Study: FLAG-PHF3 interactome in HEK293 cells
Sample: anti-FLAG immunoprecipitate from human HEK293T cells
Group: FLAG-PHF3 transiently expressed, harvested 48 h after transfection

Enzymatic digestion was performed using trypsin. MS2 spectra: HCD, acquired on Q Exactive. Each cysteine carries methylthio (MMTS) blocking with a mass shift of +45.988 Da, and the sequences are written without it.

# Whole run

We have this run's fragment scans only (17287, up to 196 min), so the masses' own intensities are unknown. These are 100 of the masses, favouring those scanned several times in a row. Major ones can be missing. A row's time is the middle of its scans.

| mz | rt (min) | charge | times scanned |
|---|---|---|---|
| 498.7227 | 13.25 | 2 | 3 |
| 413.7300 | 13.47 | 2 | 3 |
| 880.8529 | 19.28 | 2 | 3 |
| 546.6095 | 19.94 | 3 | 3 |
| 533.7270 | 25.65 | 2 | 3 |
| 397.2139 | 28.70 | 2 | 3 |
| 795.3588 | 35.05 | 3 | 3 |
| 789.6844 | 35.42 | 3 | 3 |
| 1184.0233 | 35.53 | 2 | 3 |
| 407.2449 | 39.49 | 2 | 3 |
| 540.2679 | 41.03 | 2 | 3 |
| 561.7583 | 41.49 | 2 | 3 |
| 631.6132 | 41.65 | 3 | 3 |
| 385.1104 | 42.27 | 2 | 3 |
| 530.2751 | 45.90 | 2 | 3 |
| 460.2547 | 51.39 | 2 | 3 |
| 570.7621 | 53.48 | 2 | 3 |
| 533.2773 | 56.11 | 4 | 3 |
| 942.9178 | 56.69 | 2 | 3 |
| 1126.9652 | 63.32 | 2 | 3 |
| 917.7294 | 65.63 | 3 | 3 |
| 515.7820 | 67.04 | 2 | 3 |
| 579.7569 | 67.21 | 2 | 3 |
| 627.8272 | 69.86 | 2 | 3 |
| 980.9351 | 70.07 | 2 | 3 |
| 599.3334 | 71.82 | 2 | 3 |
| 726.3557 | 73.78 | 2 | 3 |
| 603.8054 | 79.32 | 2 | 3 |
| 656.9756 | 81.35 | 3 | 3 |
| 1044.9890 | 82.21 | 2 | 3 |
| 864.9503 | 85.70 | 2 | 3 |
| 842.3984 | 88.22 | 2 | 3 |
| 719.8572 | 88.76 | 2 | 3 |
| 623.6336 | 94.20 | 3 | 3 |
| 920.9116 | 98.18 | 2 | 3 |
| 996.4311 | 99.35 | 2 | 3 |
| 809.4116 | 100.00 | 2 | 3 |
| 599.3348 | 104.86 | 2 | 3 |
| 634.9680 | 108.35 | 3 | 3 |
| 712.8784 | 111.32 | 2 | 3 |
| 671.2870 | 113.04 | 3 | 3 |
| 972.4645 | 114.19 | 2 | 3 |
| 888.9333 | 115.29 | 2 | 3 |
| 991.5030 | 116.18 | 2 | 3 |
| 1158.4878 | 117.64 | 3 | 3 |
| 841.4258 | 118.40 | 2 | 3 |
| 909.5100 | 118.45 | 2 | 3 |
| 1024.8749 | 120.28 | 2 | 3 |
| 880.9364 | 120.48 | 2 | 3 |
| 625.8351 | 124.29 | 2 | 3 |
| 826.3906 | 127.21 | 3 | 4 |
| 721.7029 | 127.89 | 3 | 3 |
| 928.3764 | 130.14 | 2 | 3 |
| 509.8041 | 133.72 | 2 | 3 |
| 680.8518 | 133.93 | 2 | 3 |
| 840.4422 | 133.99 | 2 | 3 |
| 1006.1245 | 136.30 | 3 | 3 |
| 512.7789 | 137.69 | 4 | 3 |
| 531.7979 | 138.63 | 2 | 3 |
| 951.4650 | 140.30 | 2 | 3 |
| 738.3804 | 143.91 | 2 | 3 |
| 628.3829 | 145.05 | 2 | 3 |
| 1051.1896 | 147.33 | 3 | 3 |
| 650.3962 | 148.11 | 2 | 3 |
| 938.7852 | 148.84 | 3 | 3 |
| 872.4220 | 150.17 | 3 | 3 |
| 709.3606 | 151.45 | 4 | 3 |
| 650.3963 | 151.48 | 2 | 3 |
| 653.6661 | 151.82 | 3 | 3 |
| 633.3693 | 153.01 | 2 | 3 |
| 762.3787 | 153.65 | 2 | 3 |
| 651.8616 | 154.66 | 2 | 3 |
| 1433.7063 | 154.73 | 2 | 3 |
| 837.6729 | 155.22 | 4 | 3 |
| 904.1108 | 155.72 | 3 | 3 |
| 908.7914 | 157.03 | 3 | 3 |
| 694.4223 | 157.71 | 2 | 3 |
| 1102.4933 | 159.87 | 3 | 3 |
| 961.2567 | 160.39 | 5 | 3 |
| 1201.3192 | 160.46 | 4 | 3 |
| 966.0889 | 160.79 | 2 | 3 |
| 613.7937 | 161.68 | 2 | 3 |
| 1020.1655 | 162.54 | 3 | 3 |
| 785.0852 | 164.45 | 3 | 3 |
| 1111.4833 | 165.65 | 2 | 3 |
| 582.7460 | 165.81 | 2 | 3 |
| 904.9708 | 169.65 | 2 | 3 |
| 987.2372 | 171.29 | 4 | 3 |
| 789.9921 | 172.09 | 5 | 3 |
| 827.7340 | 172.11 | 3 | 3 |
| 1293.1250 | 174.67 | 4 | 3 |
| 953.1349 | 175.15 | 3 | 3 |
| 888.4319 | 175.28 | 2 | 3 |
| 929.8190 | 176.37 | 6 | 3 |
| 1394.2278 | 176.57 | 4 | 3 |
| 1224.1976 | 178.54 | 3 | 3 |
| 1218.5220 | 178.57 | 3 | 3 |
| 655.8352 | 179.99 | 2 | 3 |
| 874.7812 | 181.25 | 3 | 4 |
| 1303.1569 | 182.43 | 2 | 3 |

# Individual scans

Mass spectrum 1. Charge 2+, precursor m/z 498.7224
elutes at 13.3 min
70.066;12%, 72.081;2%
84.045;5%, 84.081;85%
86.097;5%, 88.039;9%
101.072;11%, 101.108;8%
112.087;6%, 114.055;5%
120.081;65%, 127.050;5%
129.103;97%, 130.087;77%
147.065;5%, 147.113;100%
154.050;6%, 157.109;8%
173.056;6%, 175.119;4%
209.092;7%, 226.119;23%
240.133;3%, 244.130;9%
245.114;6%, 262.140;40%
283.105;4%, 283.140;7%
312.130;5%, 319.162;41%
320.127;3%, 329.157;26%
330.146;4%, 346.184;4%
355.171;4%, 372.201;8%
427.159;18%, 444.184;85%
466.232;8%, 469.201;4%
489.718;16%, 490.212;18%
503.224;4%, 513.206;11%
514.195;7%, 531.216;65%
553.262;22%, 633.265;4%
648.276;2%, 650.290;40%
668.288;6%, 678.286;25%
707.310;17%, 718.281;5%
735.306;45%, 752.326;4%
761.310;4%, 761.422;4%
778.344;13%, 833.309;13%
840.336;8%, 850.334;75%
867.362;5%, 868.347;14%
Assignment: RGDDSFGDK (prob. 99%)
Peaks accounted for:
mz,ion
84.081,imm(K-NH3)
88.039,imm(D)
101.108,imm(K)
112.087,imm(R-NH3)
120.081,imm(F)
129.103,y1-H2O
130.087,y1-NH3
147.113,y1
173.056,internal-GD
244.130,y2-H2O
245.114,y2-NH3
262.140,y2
312.130,b3-NH3
319.162,y3
320.127,internal-FGD
329.157,b3
427.159,b4-NH3
444.184,b4
466.232,y4
489.718,parent-H2O^2
490.212,parent-NH3^2
503.224,a5
513.206,b5-H2O
514.195,b5-NH3
531.216,b5
553.262,y5
650.290,a6
668.288,y6
678.286,b6
707.310,a7
718.281,b7-NH3
735.306,b7
833.309,b8-NH3
840.336,y8
850.334,b8

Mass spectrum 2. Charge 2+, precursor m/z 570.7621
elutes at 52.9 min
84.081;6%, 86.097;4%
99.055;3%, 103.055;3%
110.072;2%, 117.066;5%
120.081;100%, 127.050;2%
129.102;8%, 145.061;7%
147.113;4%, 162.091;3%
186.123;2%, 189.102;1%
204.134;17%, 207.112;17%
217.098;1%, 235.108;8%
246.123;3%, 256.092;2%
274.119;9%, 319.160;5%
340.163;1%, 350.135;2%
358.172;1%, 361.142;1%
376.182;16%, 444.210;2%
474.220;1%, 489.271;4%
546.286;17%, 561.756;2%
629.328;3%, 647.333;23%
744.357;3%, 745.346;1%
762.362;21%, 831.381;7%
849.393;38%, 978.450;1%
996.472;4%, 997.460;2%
Assignment: GSFSDTGLGDGK (prob. 99%)
Peaks accounted for:
mz,ion
84.081,imm(K-NH3)
86.097,imm(L/I)
117.066,a2
120.081,imm(F)
127.050,b2-H2O
129.102,y1-H2O
145.061,b2
147.113,y1
186.123,y2-H2O
204.134,y2
207.112,internal-SF-CO
217.098,internal-SF-H2O
235.108,internal-SF
274.119,b3-H2O
319.160,y3
350.135,internal-FSD
358.172,y4-H2O
376.182,y4
546.286,y6
561.756,parent-H2O^2
629.328,y7-H2O
647.333,y7
744.357,y8-H2O
762.362,y8
831.381,y9-H2O
849.393,y9
978.450,y10-H2O

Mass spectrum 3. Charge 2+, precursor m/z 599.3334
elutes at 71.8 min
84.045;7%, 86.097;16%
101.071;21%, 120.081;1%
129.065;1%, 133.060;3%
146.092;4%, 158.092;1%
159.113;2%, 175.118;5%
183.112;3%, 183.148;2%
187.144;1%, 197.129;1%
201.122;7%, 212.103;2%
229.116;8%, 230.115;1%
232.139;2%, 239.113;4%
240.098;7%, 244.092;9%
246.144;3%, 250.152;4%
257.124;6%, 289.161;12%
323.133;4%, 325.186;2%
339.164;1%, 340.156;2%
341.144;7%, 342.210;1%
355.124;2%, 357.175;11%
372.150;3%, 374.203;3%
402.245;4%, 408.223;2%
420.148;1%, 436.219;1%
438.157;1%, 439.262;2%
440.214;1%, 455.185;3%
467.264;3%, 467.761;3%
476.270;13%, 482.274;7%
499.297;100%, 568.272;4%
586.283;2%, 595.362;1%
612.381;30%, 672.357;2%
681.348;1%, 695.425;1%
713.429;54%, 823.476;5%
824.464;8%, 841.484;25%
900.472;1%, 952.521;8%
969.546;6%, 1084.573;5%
Assignment: LDQQTLPLGGR (prob. 99%)
Peaks accounted for:
mz,ion
84.045,imm(Q-NH3)
86.097,imm(L/I)
101.071,imm(Q)
158.092,y1-NH3
175.118,y1
201.122,a2
212.103,internal-QT-H2O
229.116,b2
230.115,internal-QT
232.139,y2
244.092,internal-DQ
250.152,y5^2
257.124,internal-QQ
289.161,y3
325.186,internal-PLGG
339.164,b3-H2O
357.175,b3
372.150,internal-DQQ
402.245,y4
476.270,y9-H2O^2
482.274,y5-NH3
499.297,y5
568.272,b5-H2O
586.283,b5
612.381,y6
681.348,b6-H2O
695.425,y7-H2O
713.429,y7
823.476,y8-H2O
824.464,y8-NH3
841.484,y8
952.521,y9-NH3
969.546,y9
1084.573,y10

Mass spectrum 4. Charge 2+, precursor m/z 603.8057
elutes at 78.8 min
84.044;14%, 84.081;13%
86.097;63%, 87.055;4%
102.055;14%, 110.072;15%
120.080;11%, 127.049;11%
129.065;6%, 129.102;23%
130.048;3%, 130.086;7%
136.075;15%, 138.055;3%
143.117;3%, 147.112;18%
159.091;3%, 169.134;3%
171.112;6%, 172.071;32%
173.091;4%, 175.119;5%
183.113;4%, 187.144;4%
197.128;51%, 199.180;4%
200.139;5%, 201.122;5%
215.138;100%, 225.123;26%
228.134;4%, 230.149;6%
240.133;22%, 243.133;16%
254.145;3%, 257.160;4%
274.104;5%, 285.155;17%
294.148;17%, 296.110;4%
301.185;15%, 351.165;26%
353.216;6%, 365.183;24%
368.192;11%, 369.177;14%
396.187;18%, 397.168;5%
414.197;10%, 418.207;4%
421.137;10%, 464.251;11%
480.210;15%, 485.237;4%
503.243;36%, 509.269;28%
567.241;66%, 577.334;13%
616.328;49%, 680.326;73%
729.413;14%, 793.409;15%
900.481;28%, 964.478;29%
Assignment: EIGNIISDAM(+15.99)K (prob. 99%)
Peaks accounted for:
mz,ion
84.044,imm(E-H2O)
84.081,imm(K-NH3)
86.097,imm(L/I)
87.055,imm(N)
102.055,a1
129.102,y1-H2O
130.086,y1-NH3
143.117,internal-IG-CO
147.112,y1
171.112,internal-IG
172.071,internal-GN
183.113,internal-IS-H2O
200.139,internal-NI-CO
201.122,internal-IS
215.138,a2
225.123,b2-H2O
228.134,internal-NI
230.149,y2-CH4SO
243.133,b2
274.104,internal-SDA
285.155,internal-IGN
294.148,y2
301.185,y3-CH4SO
365.183,y3
396.187,b4-H2O
397.168,b4-NH3
414.197,b4
421.137,internal-SDAM(+15.99)
480.210,y4
503.243,y5-CH4SO
509.269,b5-H2O
567.241,y5
616.328,y6-CH4SO
680.326,y6
729.413,y7-CH4SO
793.409,y7
900.481,y9-CH4SO
964.478,y9

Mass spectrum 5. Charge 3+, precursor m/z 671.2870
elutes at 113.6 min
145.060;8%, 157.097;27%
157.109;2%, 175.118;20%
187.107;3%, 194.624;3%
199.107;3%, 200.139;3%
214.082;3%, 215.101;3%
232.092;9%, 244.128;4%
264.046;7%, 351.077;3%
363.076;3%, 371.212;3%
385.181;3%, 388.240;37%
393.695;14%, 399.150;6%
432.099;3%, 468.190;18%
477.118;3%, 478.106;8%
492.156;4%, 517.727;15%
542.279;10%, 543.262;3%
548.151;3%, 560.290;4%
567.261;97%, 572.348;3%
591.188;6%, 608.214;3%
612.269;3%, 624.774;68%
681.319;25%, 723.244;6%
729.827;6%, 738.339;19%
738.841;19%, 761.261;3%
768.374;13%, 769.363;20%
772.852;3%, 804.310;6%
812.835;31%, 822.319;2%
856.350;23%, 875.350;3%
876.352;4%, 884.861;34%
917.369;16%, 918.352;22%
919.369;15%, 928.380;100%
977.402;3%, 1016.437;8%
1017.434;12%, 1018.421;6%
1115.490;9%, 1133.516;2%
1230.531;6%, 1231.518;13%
Assignment: GVSGSCNIDVVCPEGDGRR (prob. 99%)
Peaks accounted for:
mz,ion
145.060,internal-SG
157.097,b2
157.109,y1-H2O
175.118,y1
187.107,internal-VS
194.624,y3^2
214.082,internal-SGS-H2O
215.101,internal-DV
232.092,internal-SGS
244.128,b3
264.046,internal-CN
351.077,internal-SCN
371.212,y3-NH3
385.181,y7-NH3^2
388.240,y3
393.695,y7^2
399.150,internal-PEGD
468.190,y8^2
492.156,internal-CNID
517.727,y9^2
542.279,y5-H2O
543.262,y5-NH3
560.290,y5
567.261,y10^2
612.269,internal-PEGDGR
624.774,y11^2
681.319,y12^2
729.827,y13-NH3^2
738.339,y13^2
738.841,y13^2 13C
768.374,y7-H2O
769.363,y7-NH3
812.835,y14^2
856.350,y15^2
876.352,y16-NH3^2
884.861,y16^2
917.369,y8-H2O
918.352,y8-NH3
919.369,b18^2
928.380,y17^2
1016.437,y9-H2O
1133.516,y10
1230.531,y11-H2O
1231.518,y11-NH3

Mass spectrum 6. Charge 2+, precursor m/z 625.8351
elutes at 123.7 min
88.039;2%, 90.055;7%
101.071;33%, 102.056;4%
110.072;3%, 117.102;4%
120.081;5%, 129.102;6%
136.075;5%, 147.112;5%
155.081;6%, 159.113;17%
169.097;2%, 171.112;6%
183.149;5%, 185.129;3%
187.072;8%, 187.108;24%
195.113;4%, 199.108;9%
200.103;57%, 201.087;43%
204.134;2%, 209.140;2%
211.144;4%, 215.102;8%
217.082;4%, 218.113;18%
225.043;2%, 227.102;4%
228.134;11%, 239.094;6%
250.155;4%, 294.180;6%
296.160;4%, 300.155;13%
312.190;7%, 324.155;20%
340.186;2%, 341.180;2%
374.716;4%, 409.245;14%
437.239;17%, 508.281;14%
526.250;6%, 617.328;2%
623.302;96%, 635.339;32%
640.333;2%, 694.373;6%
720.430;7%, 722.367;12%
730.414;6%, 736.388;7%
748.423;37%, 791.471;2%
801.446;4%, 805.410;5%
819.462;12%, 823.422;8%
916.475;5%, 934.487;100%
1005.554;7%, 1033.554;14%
Assignment: TPLPPELADVQA (prob. 99%)
Peaks accounted for:
mz,ion
88.039,imm(D)
90.055,y1
101.071,imm(Q)
102.056,imm(E)
171.112,a2
183.149,internal-PL-CO
185.129,internal-LA
187.072,internal-AD
187.108,internal-DV-CO
195.113,internal-PP
199.108,b2
200.103,y2-H2O
201.087,y2-NH3
211.144,internal-PL
215.102,internal-DV
218.113,y2
227.102,internal-PE
228.134,internal-VQ
294.180,b3-H2O
300.155,y3-NH3
312.190,b3
324.155,internal-PPE
340.186,internal-PEL
409.245,b4
437.239,internal-LPPE
526.250,internal-PELAD
617.328,parent-NH3^2
623.302,internal-PPELAD
635.339,b6
720.430,a7
730.414,b7-H2O
748.423,b7
801.446,b8-H2O
819.462,b8
916.475,b9-H2O
934.487,b9
1005.554,a10
1033.554,b10

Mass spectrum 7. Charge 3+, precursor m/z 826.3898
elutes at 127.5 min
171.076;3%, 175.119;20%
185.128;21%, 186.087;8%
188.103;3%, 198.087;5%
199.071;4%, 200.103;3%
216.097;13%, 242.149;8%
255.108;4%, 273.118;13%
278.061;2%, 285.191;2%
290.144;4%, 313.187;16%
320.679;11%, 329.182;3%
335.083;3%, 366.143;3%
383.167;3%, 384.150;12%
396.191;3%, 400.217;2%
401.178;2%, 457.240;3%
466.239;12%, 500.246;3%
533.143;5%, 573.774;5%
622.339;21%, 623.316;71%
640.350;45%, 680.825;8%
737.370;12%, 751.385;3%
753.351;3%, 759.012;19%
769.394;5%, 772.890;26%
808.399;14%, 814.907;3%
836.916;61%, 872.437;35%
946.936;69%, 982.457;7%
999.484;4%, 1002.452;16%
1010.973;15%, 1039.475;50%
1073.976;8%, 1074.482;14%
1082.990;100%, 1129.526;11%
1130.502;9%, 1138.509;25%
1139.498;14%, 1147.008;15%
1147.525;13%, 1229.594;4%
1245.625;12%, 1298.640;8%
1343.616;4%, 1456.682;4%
Assignment: ALQSGQCAGAALDVFTEEPPRDR (prob. 99%)
Peaks accounted for:
mz,ion
175.119,y1
185.128,b2
186.087,internal-GQ
188.103,internal-QS-CO
198.087,internal-QS-H2O
200.103,internal-AGA
216.097,internal-QS
242.149,internal-LQ
273.118,y2-NH3
278.061,internal-QC
285.191,a3
290.144,y2
313.187,b3
320.679,y5^2
329.182,internal-LQS
335.083,internal-GQC
400.217,b4
401.178,internal-QSGQ
457.240,b5
466.239,internal-PPRD
500.246,y8^2
573.774,y9^2
622.339,y5-H2O
623.316,y10^2
640.350,y5
680.825,y11^2
737.370,y12^2
751.385,y6-H2O
769.394,y6
772.890,y13^2
808.399,y14^2
836.916,y15^2
872.437,y16^2
946.936,y17^2
982.457,y8-NH3
999.484,y8
1002.452,y18-NH3^2
1010.973,y18^2
1039.475,y19^2
1073.976,y20-H2O^2
1074.482,y20-NH3^2
1082.990,y20^2
1129.526,y9-NH3
1138.509,y21-NH3^2
1147.008,y21^2
1245.625,y10
1343.616,y11-NH3

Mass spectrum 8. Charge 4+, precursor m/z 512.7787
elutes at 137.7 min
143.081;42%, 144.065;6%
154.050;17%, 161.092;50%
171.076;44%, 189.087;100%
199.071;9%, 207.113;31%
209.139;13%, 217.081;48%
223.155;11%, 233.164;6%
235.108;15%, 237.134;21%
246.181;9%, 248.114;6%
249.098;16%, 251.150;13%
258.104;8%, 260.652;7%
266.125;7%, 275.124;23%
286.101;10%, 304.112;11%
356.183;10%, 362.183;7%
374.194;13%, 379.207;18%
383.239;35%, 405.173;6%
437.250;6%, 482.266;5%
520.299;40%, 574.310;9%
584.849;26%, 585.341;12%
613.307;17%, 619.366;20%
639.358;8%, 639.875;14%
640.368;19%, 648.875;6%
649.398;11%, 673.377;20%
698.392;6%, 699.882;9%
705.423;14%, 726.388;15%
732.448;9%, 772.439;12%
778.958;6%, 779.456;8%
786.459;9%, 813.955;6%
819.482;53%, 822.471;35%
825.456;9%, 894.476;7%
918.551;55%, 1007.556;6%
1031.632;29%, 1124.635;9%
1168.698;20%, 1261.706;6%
Assignment: STSESFIQHIVSLVHHVK (prob. 99%)
Peaks accounted for:
mz,ion
161.092,a2
171.076,b2-H2O
189.087,b2
199.071,internal-SE-H2O
207.113,internal-SF-CO
209.139,internal-VH-CO
217.081,internal-SE
223.155,internal-HI-CO
235.108,internal-SF
237.134,internal-VH
246.181,y2
251.150,internal-HI
260.652,y4^2
266.125,internal-QH
275.124,internal-HH
286.101,internal-SES-H2O
304.112,internal-SES
374.194,internal-VHH
379.207,internal-IQH
383.239,y3
437.250,internal-HIVS
520.299,y4
584.849,y10^2
619.366,y5
639.875,y11-H2O^2
640.368,y11-NH3^2
648.875,y11^2
705.423,y12^2
732.448,y6
778.958,y13^2
779.456,y13^2 13C
813.955,y14-NH3^2
819.482,y7
822.471,y14^2
918.551,y8
1031.632,y9
1168.698,y10

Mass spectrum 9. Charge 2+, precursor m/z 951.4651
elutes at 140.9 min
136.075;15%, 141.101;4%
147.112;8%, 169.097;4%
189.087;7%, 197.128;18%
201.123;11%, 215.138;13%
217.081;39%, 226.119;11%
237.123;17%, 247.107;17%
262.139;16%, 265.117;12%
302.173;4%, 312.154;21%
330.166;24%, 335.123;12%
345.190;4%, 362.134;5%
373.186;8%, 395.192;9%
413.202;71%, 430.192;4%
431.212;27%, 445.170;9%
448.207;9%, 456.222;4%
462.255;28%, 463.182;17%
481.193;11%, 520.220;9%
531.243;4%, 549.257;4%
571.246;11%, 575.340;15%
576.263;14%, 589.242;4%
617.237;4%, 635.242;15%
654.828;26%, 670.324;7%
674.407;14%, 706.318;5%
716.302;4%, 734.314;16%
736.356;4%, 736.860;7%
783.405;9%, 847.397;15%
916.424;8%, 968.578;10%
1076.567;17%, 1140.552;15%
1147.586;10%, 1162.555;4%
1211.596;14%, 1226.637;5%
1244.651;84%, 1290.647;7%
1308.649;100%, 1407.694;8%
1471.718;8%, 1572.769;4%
Assignment: TDITYPAGFM(+15.99)DVISIDK (prob. 99%)
Peaks accounted for:
mz,ion
136.075,imm(Y)
141.101,internal-PA-CO
147.112,y1
169.097,internal-PA
189.087,a2
197.128,internal-IT-H2O
201.123,internal-IS
215.138,internal-IT
217.081,b2
226.119,internal-PAG
237.123,internal-TY-CO
247.107,internal-TY-H2O
262.139,y2
265.117,internal-TY
302.173,a3
312.154,b3-H2O
330.166,b3
362.134,internal-M(+15.99)DV
373.186,internal-PAGF
413.202,b4-H2O
431.212,b4
462.255,y4
520.220,internal-PAGFM(+15.99)
575.340,y5
576.263,b5-H2O
654.828,y12^2
674.407,y6
736.356,y13^2
736.860,y13^2 13C
1076.567,y10-CH4SO
1140.552,y10
1211.596,y11
1244.651,y12-CH4SO
1290.647,y12-H2O
1308.649,y12
1471.718,y13
1572.769,y14

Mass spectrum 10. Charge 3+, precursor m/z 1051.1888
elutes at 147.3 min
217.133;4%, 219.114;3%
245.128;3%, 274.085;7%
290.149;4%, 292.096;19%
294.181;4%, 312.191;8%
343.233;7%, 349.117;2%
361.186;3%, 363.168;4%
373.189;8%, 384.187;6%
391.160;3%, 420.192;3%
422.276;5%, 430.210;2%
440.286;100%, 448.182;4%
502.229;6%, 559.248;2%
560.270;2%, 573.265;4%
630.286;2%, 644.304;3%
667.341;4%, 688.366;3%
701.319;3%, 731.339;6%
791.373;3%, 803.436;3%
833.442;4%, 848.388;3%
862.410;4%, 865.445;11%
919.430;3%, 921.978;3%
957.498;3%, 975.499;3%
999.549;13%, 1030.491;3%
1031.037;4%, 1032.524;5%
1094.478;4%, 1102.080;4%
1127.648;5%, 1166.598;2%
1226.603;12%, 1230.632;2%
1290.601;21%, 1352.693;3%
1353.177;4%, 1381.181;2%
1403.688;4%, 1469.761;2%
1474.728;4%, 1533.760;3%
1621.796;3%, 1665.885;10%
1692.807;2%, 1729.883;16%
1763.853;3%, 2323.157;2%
Assignment: GSM(+15.99)VGPFQEAAFALPVSGM(+15.99)DKPVFTDPPVK (prob. 99%)
Peaks accounted for:
mz,ion
217.133,internal-PF-CO
219.114,internal-AF
245.128,internal-PF
274.085,b3-H2O
290.149,internal-AAF
292.096,b3
294.181,internal-PPV
343.233,y3
361.186,internal-AAFA
363.168,a4
373.189,internal-PFQ
384.187,b5-CH4SO
391.160,b4
420.192,a5
422.276,y4-H2O
430.210,internal-GPFQ
440.286,y4
448.182,b5
502.229,internal-PFQE
560.270,internal-PVFTD
573.265,internal-PFQEA
644.304,internal-PFQEAA
803.436,y7
833.442,y16-CH4SO^2
865.445,y16^2
921.978,y17^2
957.498,y18^2
999.549,y9
1031.037,y19^2
1102.080,y21^2
1127.648,y10
1166.598,y22^2
1230.632,y23^2
1290.601,b25-NH3^2
1352.693,y25^2
1381.181,y26^2
1469.761,y14-CH4SO
1533.760,y14
1665.885,y16-CH4SO
1729.883,y16

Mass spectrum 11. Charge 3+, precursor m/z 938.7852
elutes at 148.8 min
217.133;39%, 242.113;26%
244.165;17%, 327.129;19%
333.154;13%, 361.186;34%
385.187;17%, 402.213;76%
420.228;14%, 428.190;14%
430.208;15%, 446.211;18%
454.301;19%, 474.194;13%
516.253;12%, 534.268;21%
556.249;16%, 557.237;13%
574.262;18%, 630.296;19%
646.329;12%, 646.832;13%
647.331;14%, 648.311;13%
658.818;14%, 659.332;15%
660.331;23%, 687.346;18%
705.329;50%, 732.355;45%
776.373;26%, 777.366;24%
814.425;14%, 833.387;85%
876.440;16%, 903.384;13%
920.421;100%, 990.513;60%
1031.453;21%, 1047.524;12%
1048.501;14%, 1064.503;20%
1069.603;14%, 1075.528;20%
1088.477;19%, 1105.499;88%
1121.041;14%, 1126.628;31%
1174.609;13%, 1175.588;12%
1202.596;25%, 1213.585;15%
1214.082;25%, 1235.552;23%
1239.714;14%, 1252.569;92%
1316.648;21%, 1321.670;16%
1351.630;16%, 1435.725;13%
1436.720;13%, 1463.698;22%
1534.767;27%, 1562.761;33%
Assignment: SGPFGQIFRPDNFVFGQSGAGNNW(+15.99)AK (prob. 75%)
Peaks accounted for:
mz,ion
242.113,b3
327.129,internal-PDN
333.154,internal-FGQ
361.186,internal-NFV
402.213,y3-H2O
420.228,y3
428.190,b5-H2O
430.208,internal-PFGQ
446.211,b5
474.194,internal-PDNF
516.253,y4-H2O
534.268,y4
556.249,b6-H2O
557.237,b6-NH3
574.262,b6
648.311,y5
658.818,b12^2
687.346,b7
705.329,y6
732.355,b13^2
776.373,y7
833.387,y8
903.384,y9-NH3
920.421,y9
990.513,b9
1031.453,y10-NH3
1064.503,y19^2
1088.477,y11-NH3
1105.499,y11
1121.041,y20^2
1202.596,b11
1213.585,y22^2
1214.082,y22^2 13C
1235.552,y12-NH3
1252.569,y12
1316.648,b12
1351.630,y13
1463.698,b13
1562.761,b14

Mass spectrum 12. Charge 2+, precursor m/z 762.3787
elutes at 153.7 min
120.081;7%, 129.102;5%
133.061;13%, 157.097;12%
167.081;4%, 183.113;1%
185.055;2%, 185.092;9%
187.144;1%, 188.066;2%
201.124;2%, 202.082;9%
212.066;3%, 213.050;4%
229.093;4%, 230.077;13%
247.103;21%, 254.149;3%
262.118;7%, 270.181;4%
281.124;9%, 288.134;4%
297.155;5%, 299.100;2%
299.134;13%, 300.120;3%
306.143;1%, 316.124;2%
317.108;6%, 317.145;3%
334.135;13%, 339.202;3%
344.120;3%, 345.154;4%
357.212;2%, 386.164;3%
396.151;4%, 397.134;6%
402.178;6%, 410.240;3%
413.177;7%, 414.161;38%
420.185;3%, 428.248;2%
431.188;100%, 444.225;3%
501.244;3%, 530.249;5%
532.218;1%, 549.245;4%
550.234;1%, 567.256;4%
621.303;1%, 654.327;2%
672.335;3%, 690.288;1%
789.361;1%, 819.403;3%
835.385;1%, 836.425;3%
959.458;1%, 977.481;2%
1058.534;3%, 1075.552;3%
Assignment: GVLSAFNFGTVPSNN (prob. 99%)
Peaks accounted for:
mz,ion
120.081,imm(F)
129.102,a2
133.061,y1
157.097,b2
167.081,internal-PS-H2O
183.113,internal-LS-H2O
185.092,internal-PS
201.124,internal-LS
202.082,internal-SN
229.093,y2-H2O
230.077,y2-NH3
247.103,y2
262.118,internal-FN
270.181,b3
281.124,internal-PSN-H2O
288.134,internal-SAF-H2O
299.134,internal-PSN
306.143,internal-SAF
316.124,y3-H2O
317.108,y3-NH3
334.135,y3
339.202,b4-H2O
357.212,b4
410.240,b5-H2O
413.177,y4-H2O
414.161,y4-NH3
420.185,internal-SAFN
428.248,b5
431.188,y4
672.335,b7-NH3
819.403,b8-NH3
835.385,y8
836.425,b8
1075.552,b11-H2O

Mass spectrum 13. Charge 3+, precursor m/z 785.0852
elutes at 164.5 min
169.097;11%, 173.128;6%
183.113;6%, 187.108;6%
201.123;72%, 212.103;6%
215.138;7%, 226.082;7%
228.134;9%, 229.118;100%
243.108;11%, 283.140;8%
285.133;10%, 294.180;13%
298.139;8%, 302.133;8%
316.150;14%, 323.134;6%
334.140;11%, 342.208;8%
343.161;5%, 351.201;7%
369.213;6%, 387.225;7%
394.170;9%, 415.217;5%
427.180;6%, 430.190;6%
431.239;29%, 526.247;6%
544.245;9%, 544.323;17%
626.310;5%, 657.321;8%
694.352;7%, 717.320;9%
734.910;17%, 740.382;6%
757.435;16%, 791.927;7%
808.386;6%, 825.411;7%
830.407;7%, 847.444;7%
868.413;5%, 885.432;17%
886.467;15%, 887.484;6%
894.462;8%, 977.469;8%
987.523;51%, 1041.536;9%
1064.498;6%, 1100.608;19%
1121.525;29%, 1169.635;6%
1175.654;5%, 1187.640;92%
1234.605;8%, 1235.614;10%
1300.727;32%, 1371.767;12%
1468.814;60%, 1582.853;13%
Assignment: VELSDVQNPAISITENVLHFK (prob. 98%)
Peaks accounted for:
mz,ion
169.097,internal-PA
201.123,a2
212.103,internal-NP
215.138,internal-IT
228.134,internal-VQ
229.118,b2
243.108,internal-QN
283.140,internal-NPA
285.133,internal-HF
294.180,y2
298.139,internal-LSD-H2O
302.133,internal-SDV
316.150,internal-LSD
343.161,internal-DVQ
369.213,internal-PAIS
415.217,internal-LSDV
430.190,internal-SDVQ
431.239,y3
526.247,b5-H2O
544.323,y4
734.910,y13^2
757.435,y6
791.927,y14^2
847.444,y15-NH3^2
885.432,b8
987.523,y8
1100.608,y9
1169.635,y10-H2O
1187.640,y10
1235.614,b12-H2O
1300.727,y11
1371.767,y12
1468.814,y13
1582.853,y14

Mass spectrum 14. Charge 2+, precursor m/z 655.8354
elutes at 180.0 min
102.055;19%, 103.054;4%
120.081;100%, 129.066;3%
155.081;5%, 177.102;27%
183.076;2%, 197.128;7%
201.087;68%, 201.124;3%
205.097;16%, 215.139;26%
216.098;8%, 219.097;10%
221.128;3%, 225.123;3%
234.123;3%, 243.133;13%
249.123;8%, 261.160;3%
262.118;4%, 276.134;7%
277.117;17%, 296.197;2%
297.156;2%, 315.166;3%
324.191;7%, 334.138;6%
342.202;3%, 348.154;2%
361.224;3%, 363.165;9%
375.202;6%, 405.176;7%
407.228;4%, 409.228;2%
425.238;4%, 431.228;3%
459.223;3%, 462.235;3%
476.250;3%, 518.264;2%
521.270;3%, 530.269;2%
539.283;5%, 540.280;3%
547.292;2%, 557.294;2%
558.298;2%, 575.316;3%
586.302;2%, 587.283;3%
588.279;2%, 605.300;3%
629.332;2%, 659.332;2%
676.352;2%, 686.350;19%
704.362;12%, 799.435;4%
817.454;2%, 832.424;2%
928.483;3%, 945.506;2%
Assignment: EIVTNFLAGFEA (prob. 99%)
Peaks accounted for:
mz,ion
102.055,a1
120.081,imm(F)
129.066,internal-AG
177.102,internal-GF-CO
201.087,y2-H2O
201.124,internal-VT
205.097,internal-GF
215.139,a2
216.098,internal-TN
219.097,y2
225.123,b2-H2O
234.123,internal-NF-CO
243.133,b2
249.123,internal-FE-CO
261.160,internal-FL
262.118,internal-NF
276.134,internal-AGF
277.117,internal-FE
297.156,internal-VTN-H2O
315.166,internal-VTN
324.191,b3-H2O
334.138,internal-GFE
342.202,b3
348.154,y3-H2O
363.165,internal-TNF
375.202,internal-NFL
405.176,y4-H2O
425.238,b4-H2O
462.235,internal-VTNF
476.250,internal-TNFL
539.283,b5-H2O
557.294,b5
686.350,b6-H2O
704.362,b6
799.435,b7-H2O
817.454,b7
928.483,b9-NH3
945.506,b9

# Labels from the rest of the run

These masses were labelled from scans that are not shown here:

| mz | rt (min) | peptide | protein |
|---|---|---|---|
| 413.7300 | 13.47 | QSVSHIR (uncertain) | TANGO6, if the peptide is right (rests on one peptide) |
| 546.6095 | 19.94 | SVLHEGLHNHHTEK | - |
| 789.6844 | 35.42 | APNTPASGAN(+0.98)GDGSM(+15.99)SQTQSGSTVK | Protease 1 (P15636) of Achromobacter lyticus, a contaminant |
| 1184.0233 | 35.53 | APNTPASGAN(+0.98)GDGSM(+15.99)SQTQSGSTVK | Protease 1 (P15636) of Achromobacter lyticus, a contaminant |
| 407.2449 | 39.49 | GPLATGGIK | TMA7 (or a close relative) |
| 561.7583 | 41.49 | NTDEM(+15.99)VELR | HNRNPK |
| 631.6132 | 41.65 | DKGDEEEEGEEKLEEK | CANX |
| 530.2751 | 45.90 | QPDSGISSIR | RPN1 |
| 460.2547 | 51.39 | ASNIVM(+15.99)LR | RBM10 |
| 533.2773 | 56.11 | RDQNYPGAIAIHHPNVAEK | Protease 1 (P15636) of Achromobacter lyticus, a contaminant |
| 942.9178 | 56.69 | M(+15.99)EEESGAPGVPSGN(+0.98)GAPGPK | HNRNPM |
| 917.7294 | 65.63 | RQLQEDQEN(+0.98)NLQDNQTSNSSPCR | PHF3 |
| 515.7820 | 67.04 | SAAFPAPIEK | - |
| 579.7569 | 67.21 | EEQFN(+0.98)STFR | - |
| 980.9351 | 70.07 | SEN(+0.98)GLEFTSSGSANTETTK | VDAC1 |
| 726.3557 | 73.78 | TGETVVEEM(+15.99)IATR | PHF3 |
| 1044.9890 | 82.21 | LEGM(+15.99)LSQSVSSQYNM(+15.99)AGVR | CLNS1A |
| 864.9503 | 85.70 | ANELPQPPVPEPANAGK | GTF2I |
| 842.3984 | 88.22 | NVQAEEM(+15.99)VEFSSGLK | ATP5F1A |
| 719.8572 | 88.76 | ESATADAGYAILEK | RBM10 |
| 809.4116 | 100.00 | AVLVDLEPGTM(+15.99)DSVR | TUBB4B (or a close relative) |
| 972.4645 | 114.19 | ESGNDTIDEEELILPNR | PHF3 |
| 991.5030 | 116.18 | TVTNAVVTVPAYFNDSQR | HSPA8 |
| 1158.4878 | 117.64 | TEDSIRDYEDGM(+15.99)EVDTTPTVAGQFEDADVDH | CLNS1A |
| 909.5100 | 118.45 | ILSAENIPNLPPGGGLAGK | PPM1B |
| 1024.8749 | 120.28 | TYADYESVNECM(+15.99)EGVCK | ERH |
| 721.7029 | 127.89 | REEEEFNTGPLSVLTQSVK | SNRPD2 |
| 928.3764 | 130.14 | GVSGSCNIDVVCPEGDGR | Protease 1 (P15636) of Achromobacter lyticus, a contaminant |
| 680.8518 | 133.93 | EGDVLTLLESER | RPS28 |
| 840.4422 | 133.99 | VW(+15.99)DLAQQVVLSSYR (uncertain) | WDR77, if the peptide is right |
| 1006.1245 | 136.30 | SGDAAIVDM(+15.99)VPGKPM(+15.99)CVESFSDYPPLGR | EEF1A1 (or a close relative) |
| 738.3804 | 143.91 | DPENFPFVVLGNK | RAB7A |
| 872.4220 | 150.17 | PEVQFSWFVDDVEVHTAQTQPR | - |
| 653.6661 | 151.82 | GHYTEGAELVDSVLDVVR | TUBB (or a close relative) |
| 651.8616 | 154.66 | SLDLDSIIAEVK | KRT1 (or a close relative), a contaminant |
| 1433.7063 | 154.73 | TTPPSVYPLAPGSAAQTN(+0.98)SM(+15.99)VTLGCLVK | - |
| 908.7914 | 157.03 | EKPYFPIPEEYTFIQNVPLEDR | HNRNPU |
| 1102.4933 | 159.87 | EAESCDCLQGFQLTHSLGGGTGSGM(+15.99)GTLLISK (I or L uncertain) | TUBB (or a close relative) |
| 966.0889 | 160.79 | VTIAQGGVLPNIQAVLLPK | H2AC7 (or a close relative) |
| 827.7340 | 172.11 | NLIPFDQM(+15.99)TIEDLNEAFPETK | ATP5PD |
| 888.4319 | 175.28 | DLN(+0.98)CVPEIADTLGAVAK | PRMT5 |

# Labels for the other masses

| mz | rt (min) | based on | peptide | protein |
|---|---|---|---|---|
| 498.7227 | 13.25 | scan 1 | RGDDSFGDK | EIF4B |
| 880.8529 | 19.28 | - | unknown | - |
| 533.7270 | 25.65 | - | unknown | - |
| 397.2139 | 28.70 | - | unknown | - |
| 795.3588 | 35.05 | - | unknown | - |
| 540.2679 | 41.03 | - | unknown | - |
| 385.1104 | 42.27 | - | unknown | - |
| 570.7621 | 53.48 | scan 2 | GSFSDTGLGDGK | THRAP3 |
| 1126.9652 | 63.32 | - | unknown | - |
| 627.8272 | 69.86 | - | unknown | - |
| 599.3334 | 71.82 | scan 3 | LDQQTLPLGGR | RBM10 |
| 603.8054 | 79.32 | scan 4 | EIGNIISDAM(+15.99)K | HSPD1 |
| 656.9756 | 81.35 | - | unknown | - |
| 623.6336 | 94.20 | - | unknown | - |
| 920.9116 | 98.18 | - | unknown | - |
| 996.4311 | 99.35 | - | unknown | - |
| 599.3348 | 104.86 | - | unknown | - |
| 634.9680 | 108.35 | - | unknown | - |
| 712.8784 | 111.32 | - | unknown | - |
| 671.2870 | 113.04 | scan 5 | GVSGSCNIDVVCPEGDGRR | Protease 1 (P15636) of Achromobacter lyticus, a contaminant |
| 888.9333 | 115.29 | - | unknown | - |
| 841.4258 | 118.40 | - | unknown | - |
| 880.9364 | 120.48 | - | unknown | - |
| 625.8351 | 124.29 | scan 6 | TPLPPELADVQA | ZNF706 |
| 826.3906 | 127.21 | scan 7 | ALQSGQCAGAALDVFTEEPPRDR | PHGDH |
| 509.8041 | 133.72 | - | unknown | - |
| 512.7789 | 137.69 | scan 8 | STSESFIQHIVSLVHHVK | BCLAF1 |
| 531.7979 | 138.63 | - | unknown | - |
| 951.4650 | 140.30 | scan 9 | TDITYPAGFM(+15.99)DVISIDK | RPS4X |
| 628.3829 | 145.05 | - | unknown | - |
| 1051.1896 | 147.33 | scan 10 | GSM(+15.99)VGPFQEAAFALPVSGM(+15.99)DKPVFTDPPVK | PIN4 |
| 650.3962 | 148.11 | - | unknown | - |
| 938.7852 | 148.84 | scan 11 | SGPFGQIFRPDNFVFGQSGAGNNW(+15.99)AK (uncertain) | TUBB (or a close relative), if the peptide is right |
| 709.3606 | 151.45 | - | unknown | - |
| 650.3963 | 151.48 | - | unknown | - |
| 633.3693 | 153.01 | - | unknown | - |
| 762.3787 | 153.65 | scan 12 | GVLSAFNFGTVPSNN | IPO8 |
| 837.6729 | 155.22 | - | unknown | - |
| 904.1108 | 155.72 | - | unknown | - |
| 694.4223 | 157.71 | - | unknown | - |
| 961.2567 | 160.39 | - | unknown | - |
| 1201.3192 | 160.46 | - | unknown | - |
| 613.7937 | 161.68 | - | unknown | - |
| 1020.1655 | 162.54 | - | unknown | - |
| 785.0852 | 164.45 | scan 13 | VELSDVQNPAISITENVLHFK | HACD3 |
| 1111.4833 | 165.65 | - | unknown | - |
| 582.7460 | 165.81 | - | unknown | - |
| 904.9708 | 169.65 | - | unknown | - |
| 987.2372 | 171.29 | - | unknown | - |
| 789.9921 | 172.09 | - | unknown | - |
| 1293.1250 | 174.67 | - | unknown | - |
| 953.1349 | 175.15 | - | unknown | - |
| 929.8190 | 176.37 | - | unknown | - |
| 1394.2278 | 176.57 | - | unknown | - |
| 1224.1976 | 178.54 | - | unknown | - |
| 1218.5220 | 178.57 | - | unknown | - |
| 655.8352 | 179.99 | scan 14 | EIVTNFLAGFEA | ATP5F1A |
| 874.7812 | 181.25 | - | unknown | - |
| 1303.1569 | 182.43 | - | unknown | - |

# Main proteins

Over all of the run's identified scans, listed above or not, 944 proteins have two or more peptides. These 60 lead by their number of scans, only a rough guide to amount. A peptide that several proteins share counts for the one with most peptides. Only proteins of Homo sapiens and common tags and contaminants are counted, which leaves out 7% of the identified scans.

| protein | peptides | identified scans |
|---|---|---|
| PHD finger protein 3 (PHF3, Q92576) | 117 | 312 |
| Protease 1 (P15636, Achromobacter lyticus), a common contaminant | 29 | 133 |
| RNA-binding protein 10 (RBM10, P98175) | 46 | 125 |
| Protein arginine N-methyltransferase 5 (PRMT5, O14744) | 32 | 112 |
| Filamin-A (FLNA, P21333) | 83 | 105 |
| Tubulin beta chain (TUBB, P07437) | 31 | 105 |
| Eukaryotic translation initiation factor 4B (EIF4B, P23588) | 33 | 96 |
| Keratin, type II cytoskeletal 1 (KRT1, P04264), a common contaminant | 40 | 89 |
| Heat shock cognate 71 kDa protein (HSPA8, P11142) | 32 | 87 |
| THO complex subunit 4 (ALYREF, Q86V81) | 17 | 82 |
| Bcl-2-associated transcription factor 1 (BCLAF1, Q9NYF8) | 33 | 72 |
| Thyroid hormone receptor-associated protein 3 (THRAP3, Q9Y2W1) | 35 | 67 |
| Methylosome protein WDR77 (WDR77, Q9BQA1) | 17 | 66 |
| Kinesin-like protein KIF11 (KIF11, P52732) | 45 | 63 |
| Lamin-B1 (LMNB1, P20700) | 40 | 63 |
| Keratin, type I cytoskeletal 9 (KRT9, P35527), a common contaminant | 25 | 60 |
| Trypsin (P00761, Sus scrofa), a common contaminant | 14 | 60 |
| Heat shock 70 kDa protein 1A (HSPA1A, P0DMV8) | 25 | 57 |
| Keratin, type I cytoskeletal 10 (KRT10, P13645), a common contaminant | 31 | 55 |
| Tubulin alpha-1B chain (TUBA1B, P68363) (or a close relative) | 21 | 55 |
| Serine/threonine-protein kinase 38 (STK38, Q15208) | 20 | 52 |
| Splicing factor 3B subunit 2 (SF3B2, Q13435) | 35 | 51 |
| Myosin-9 (MYH9, P35579) | 45 | 49 |
| Importin-8 (IPO8, O15397) | 26 | 49 |
| Calnexin (CANX, P27824) | 25 | 49 |
| OTU domain-containing protein 4 (OTUD4, Q01804) | 31 | 47 |
| U4/U6 small nuclear ribonucleoprotein Prp31 (PRPF31, Q8WWY3) | 21 | 47 |
| ATP synthase F(1) complex subunit beta, mitochondrial (ATP5F1B, P06576) | 22 | 46 |
| Splicing factor 3B subunit 1 (SF3B1, O75533) | 29 | 45 |
| Sodium/potassium-transporting ATPase subunit alpha-1 (ATP1A1, P05023) | 27 | 45 |
| Elongation factor 1-alpha 1 (EEF1A1, P68104) (or a close relative) | 20 | 44 |
| Dolichyl-diphosphooligosaccharide--protein glycosyltransferase subunit 1 (RPN1, P04843) | 28 | 43 |
| Heterogeneous nuclear ribonucleoprotein A1 (HNRNPA1, P09651) | 18 | 43 |
| 60 kDa heat shock protein, mitochondrial (HSPD1, P10809) | 26 | 42 |
| T-complex protein 1 subunit epsilon (CCT5, P48643) | 22 | 42 |
| Rho-associated protein kinase 1 (ROCK1, Q13464) | 40 | 41 |
| Regulation of nuclear pre-mRNA domain-containing protein 2 (RPRD2, Q5VT52) | 34 | 41 |
| Transcription elongation factor SPT6 (SUPT6H, Q7KZ85) | 32 | 40 |
| T-complex protein 1 subunit beta (CCT2, P78371) | 24 | 40 |
| Glycogen debranching enzyme (AGL, P35573) | 30 | 39 |
| General transcription factor II-I (GTF2I, P78347) | 27 | 38 |
| Keratin, type II cytoskeletal 2 epidermal (KRT2, P35908), a common contaminant | 28 | 37 |
| Calmodulin-regulated spectrin-associated protein 3 (CAMSAP3, Q9P1Y5) | 29 | 36 |
| Heterogeneous nuclear ribonucleoprotein U (HNRNPU, Q00839) | 21 | 36 |
| ATP synthase F(1) complex subunit alpha, mitochondrial (ATP5F1A, P25705) | 19 | 36 |
| Large ribosomal subunit protein eL38 (RPL38, P63173) | 7 | 36 |
| Endoplasmic reticulum chaperone BiP (HSPA5, P11021) | 25 | 35 |
| Structural maintenance of chromosomes protein 4 (SMC4, Q9NTJ3) | 30 | 34 |
| DNA-dependent protein kinase catalytic subunit (PRKDC, P78527) | 29 | 34 |
| T-complex protein 1 subunit theta (CCT8, P50990) | 25 | 33 |
| D-3-phosphoglycerate dehydrogenase (PHGDH, O43175) | 19 | 33 |
| Heat shock protein HSP 90-beta (HSP90AB1, P08238) | 20 | 32 |
| Spindlin interactor and repressor of chromatin-binding protein (SPINDOC, Q9BUA3) | 17 | 32 |
| RNA-binding protein FUS (FUS, P35637) | 11 | 32 |
| Methylosome subunit pICln (CLNS1A, P54105) | 8 | 32 |
| Splicing factor, proline- and glutamine-rich (SFPQ, P23246) | 23 | 31 |
| DNA-directed RNA polymerase II subunit RPB1 (POLR2A, P24928) | 27 | 30 |
| Bifunctional glutamate/proline--tRNA ligase (EPRS1, P07814) | 25 | 30 |
| Exportin-2 (CSE1L, P55060) | 19 | 30 |
| Lamina-associated polypeptide 2, isoform alpha (TMPO, P42166) | 18 | 30 |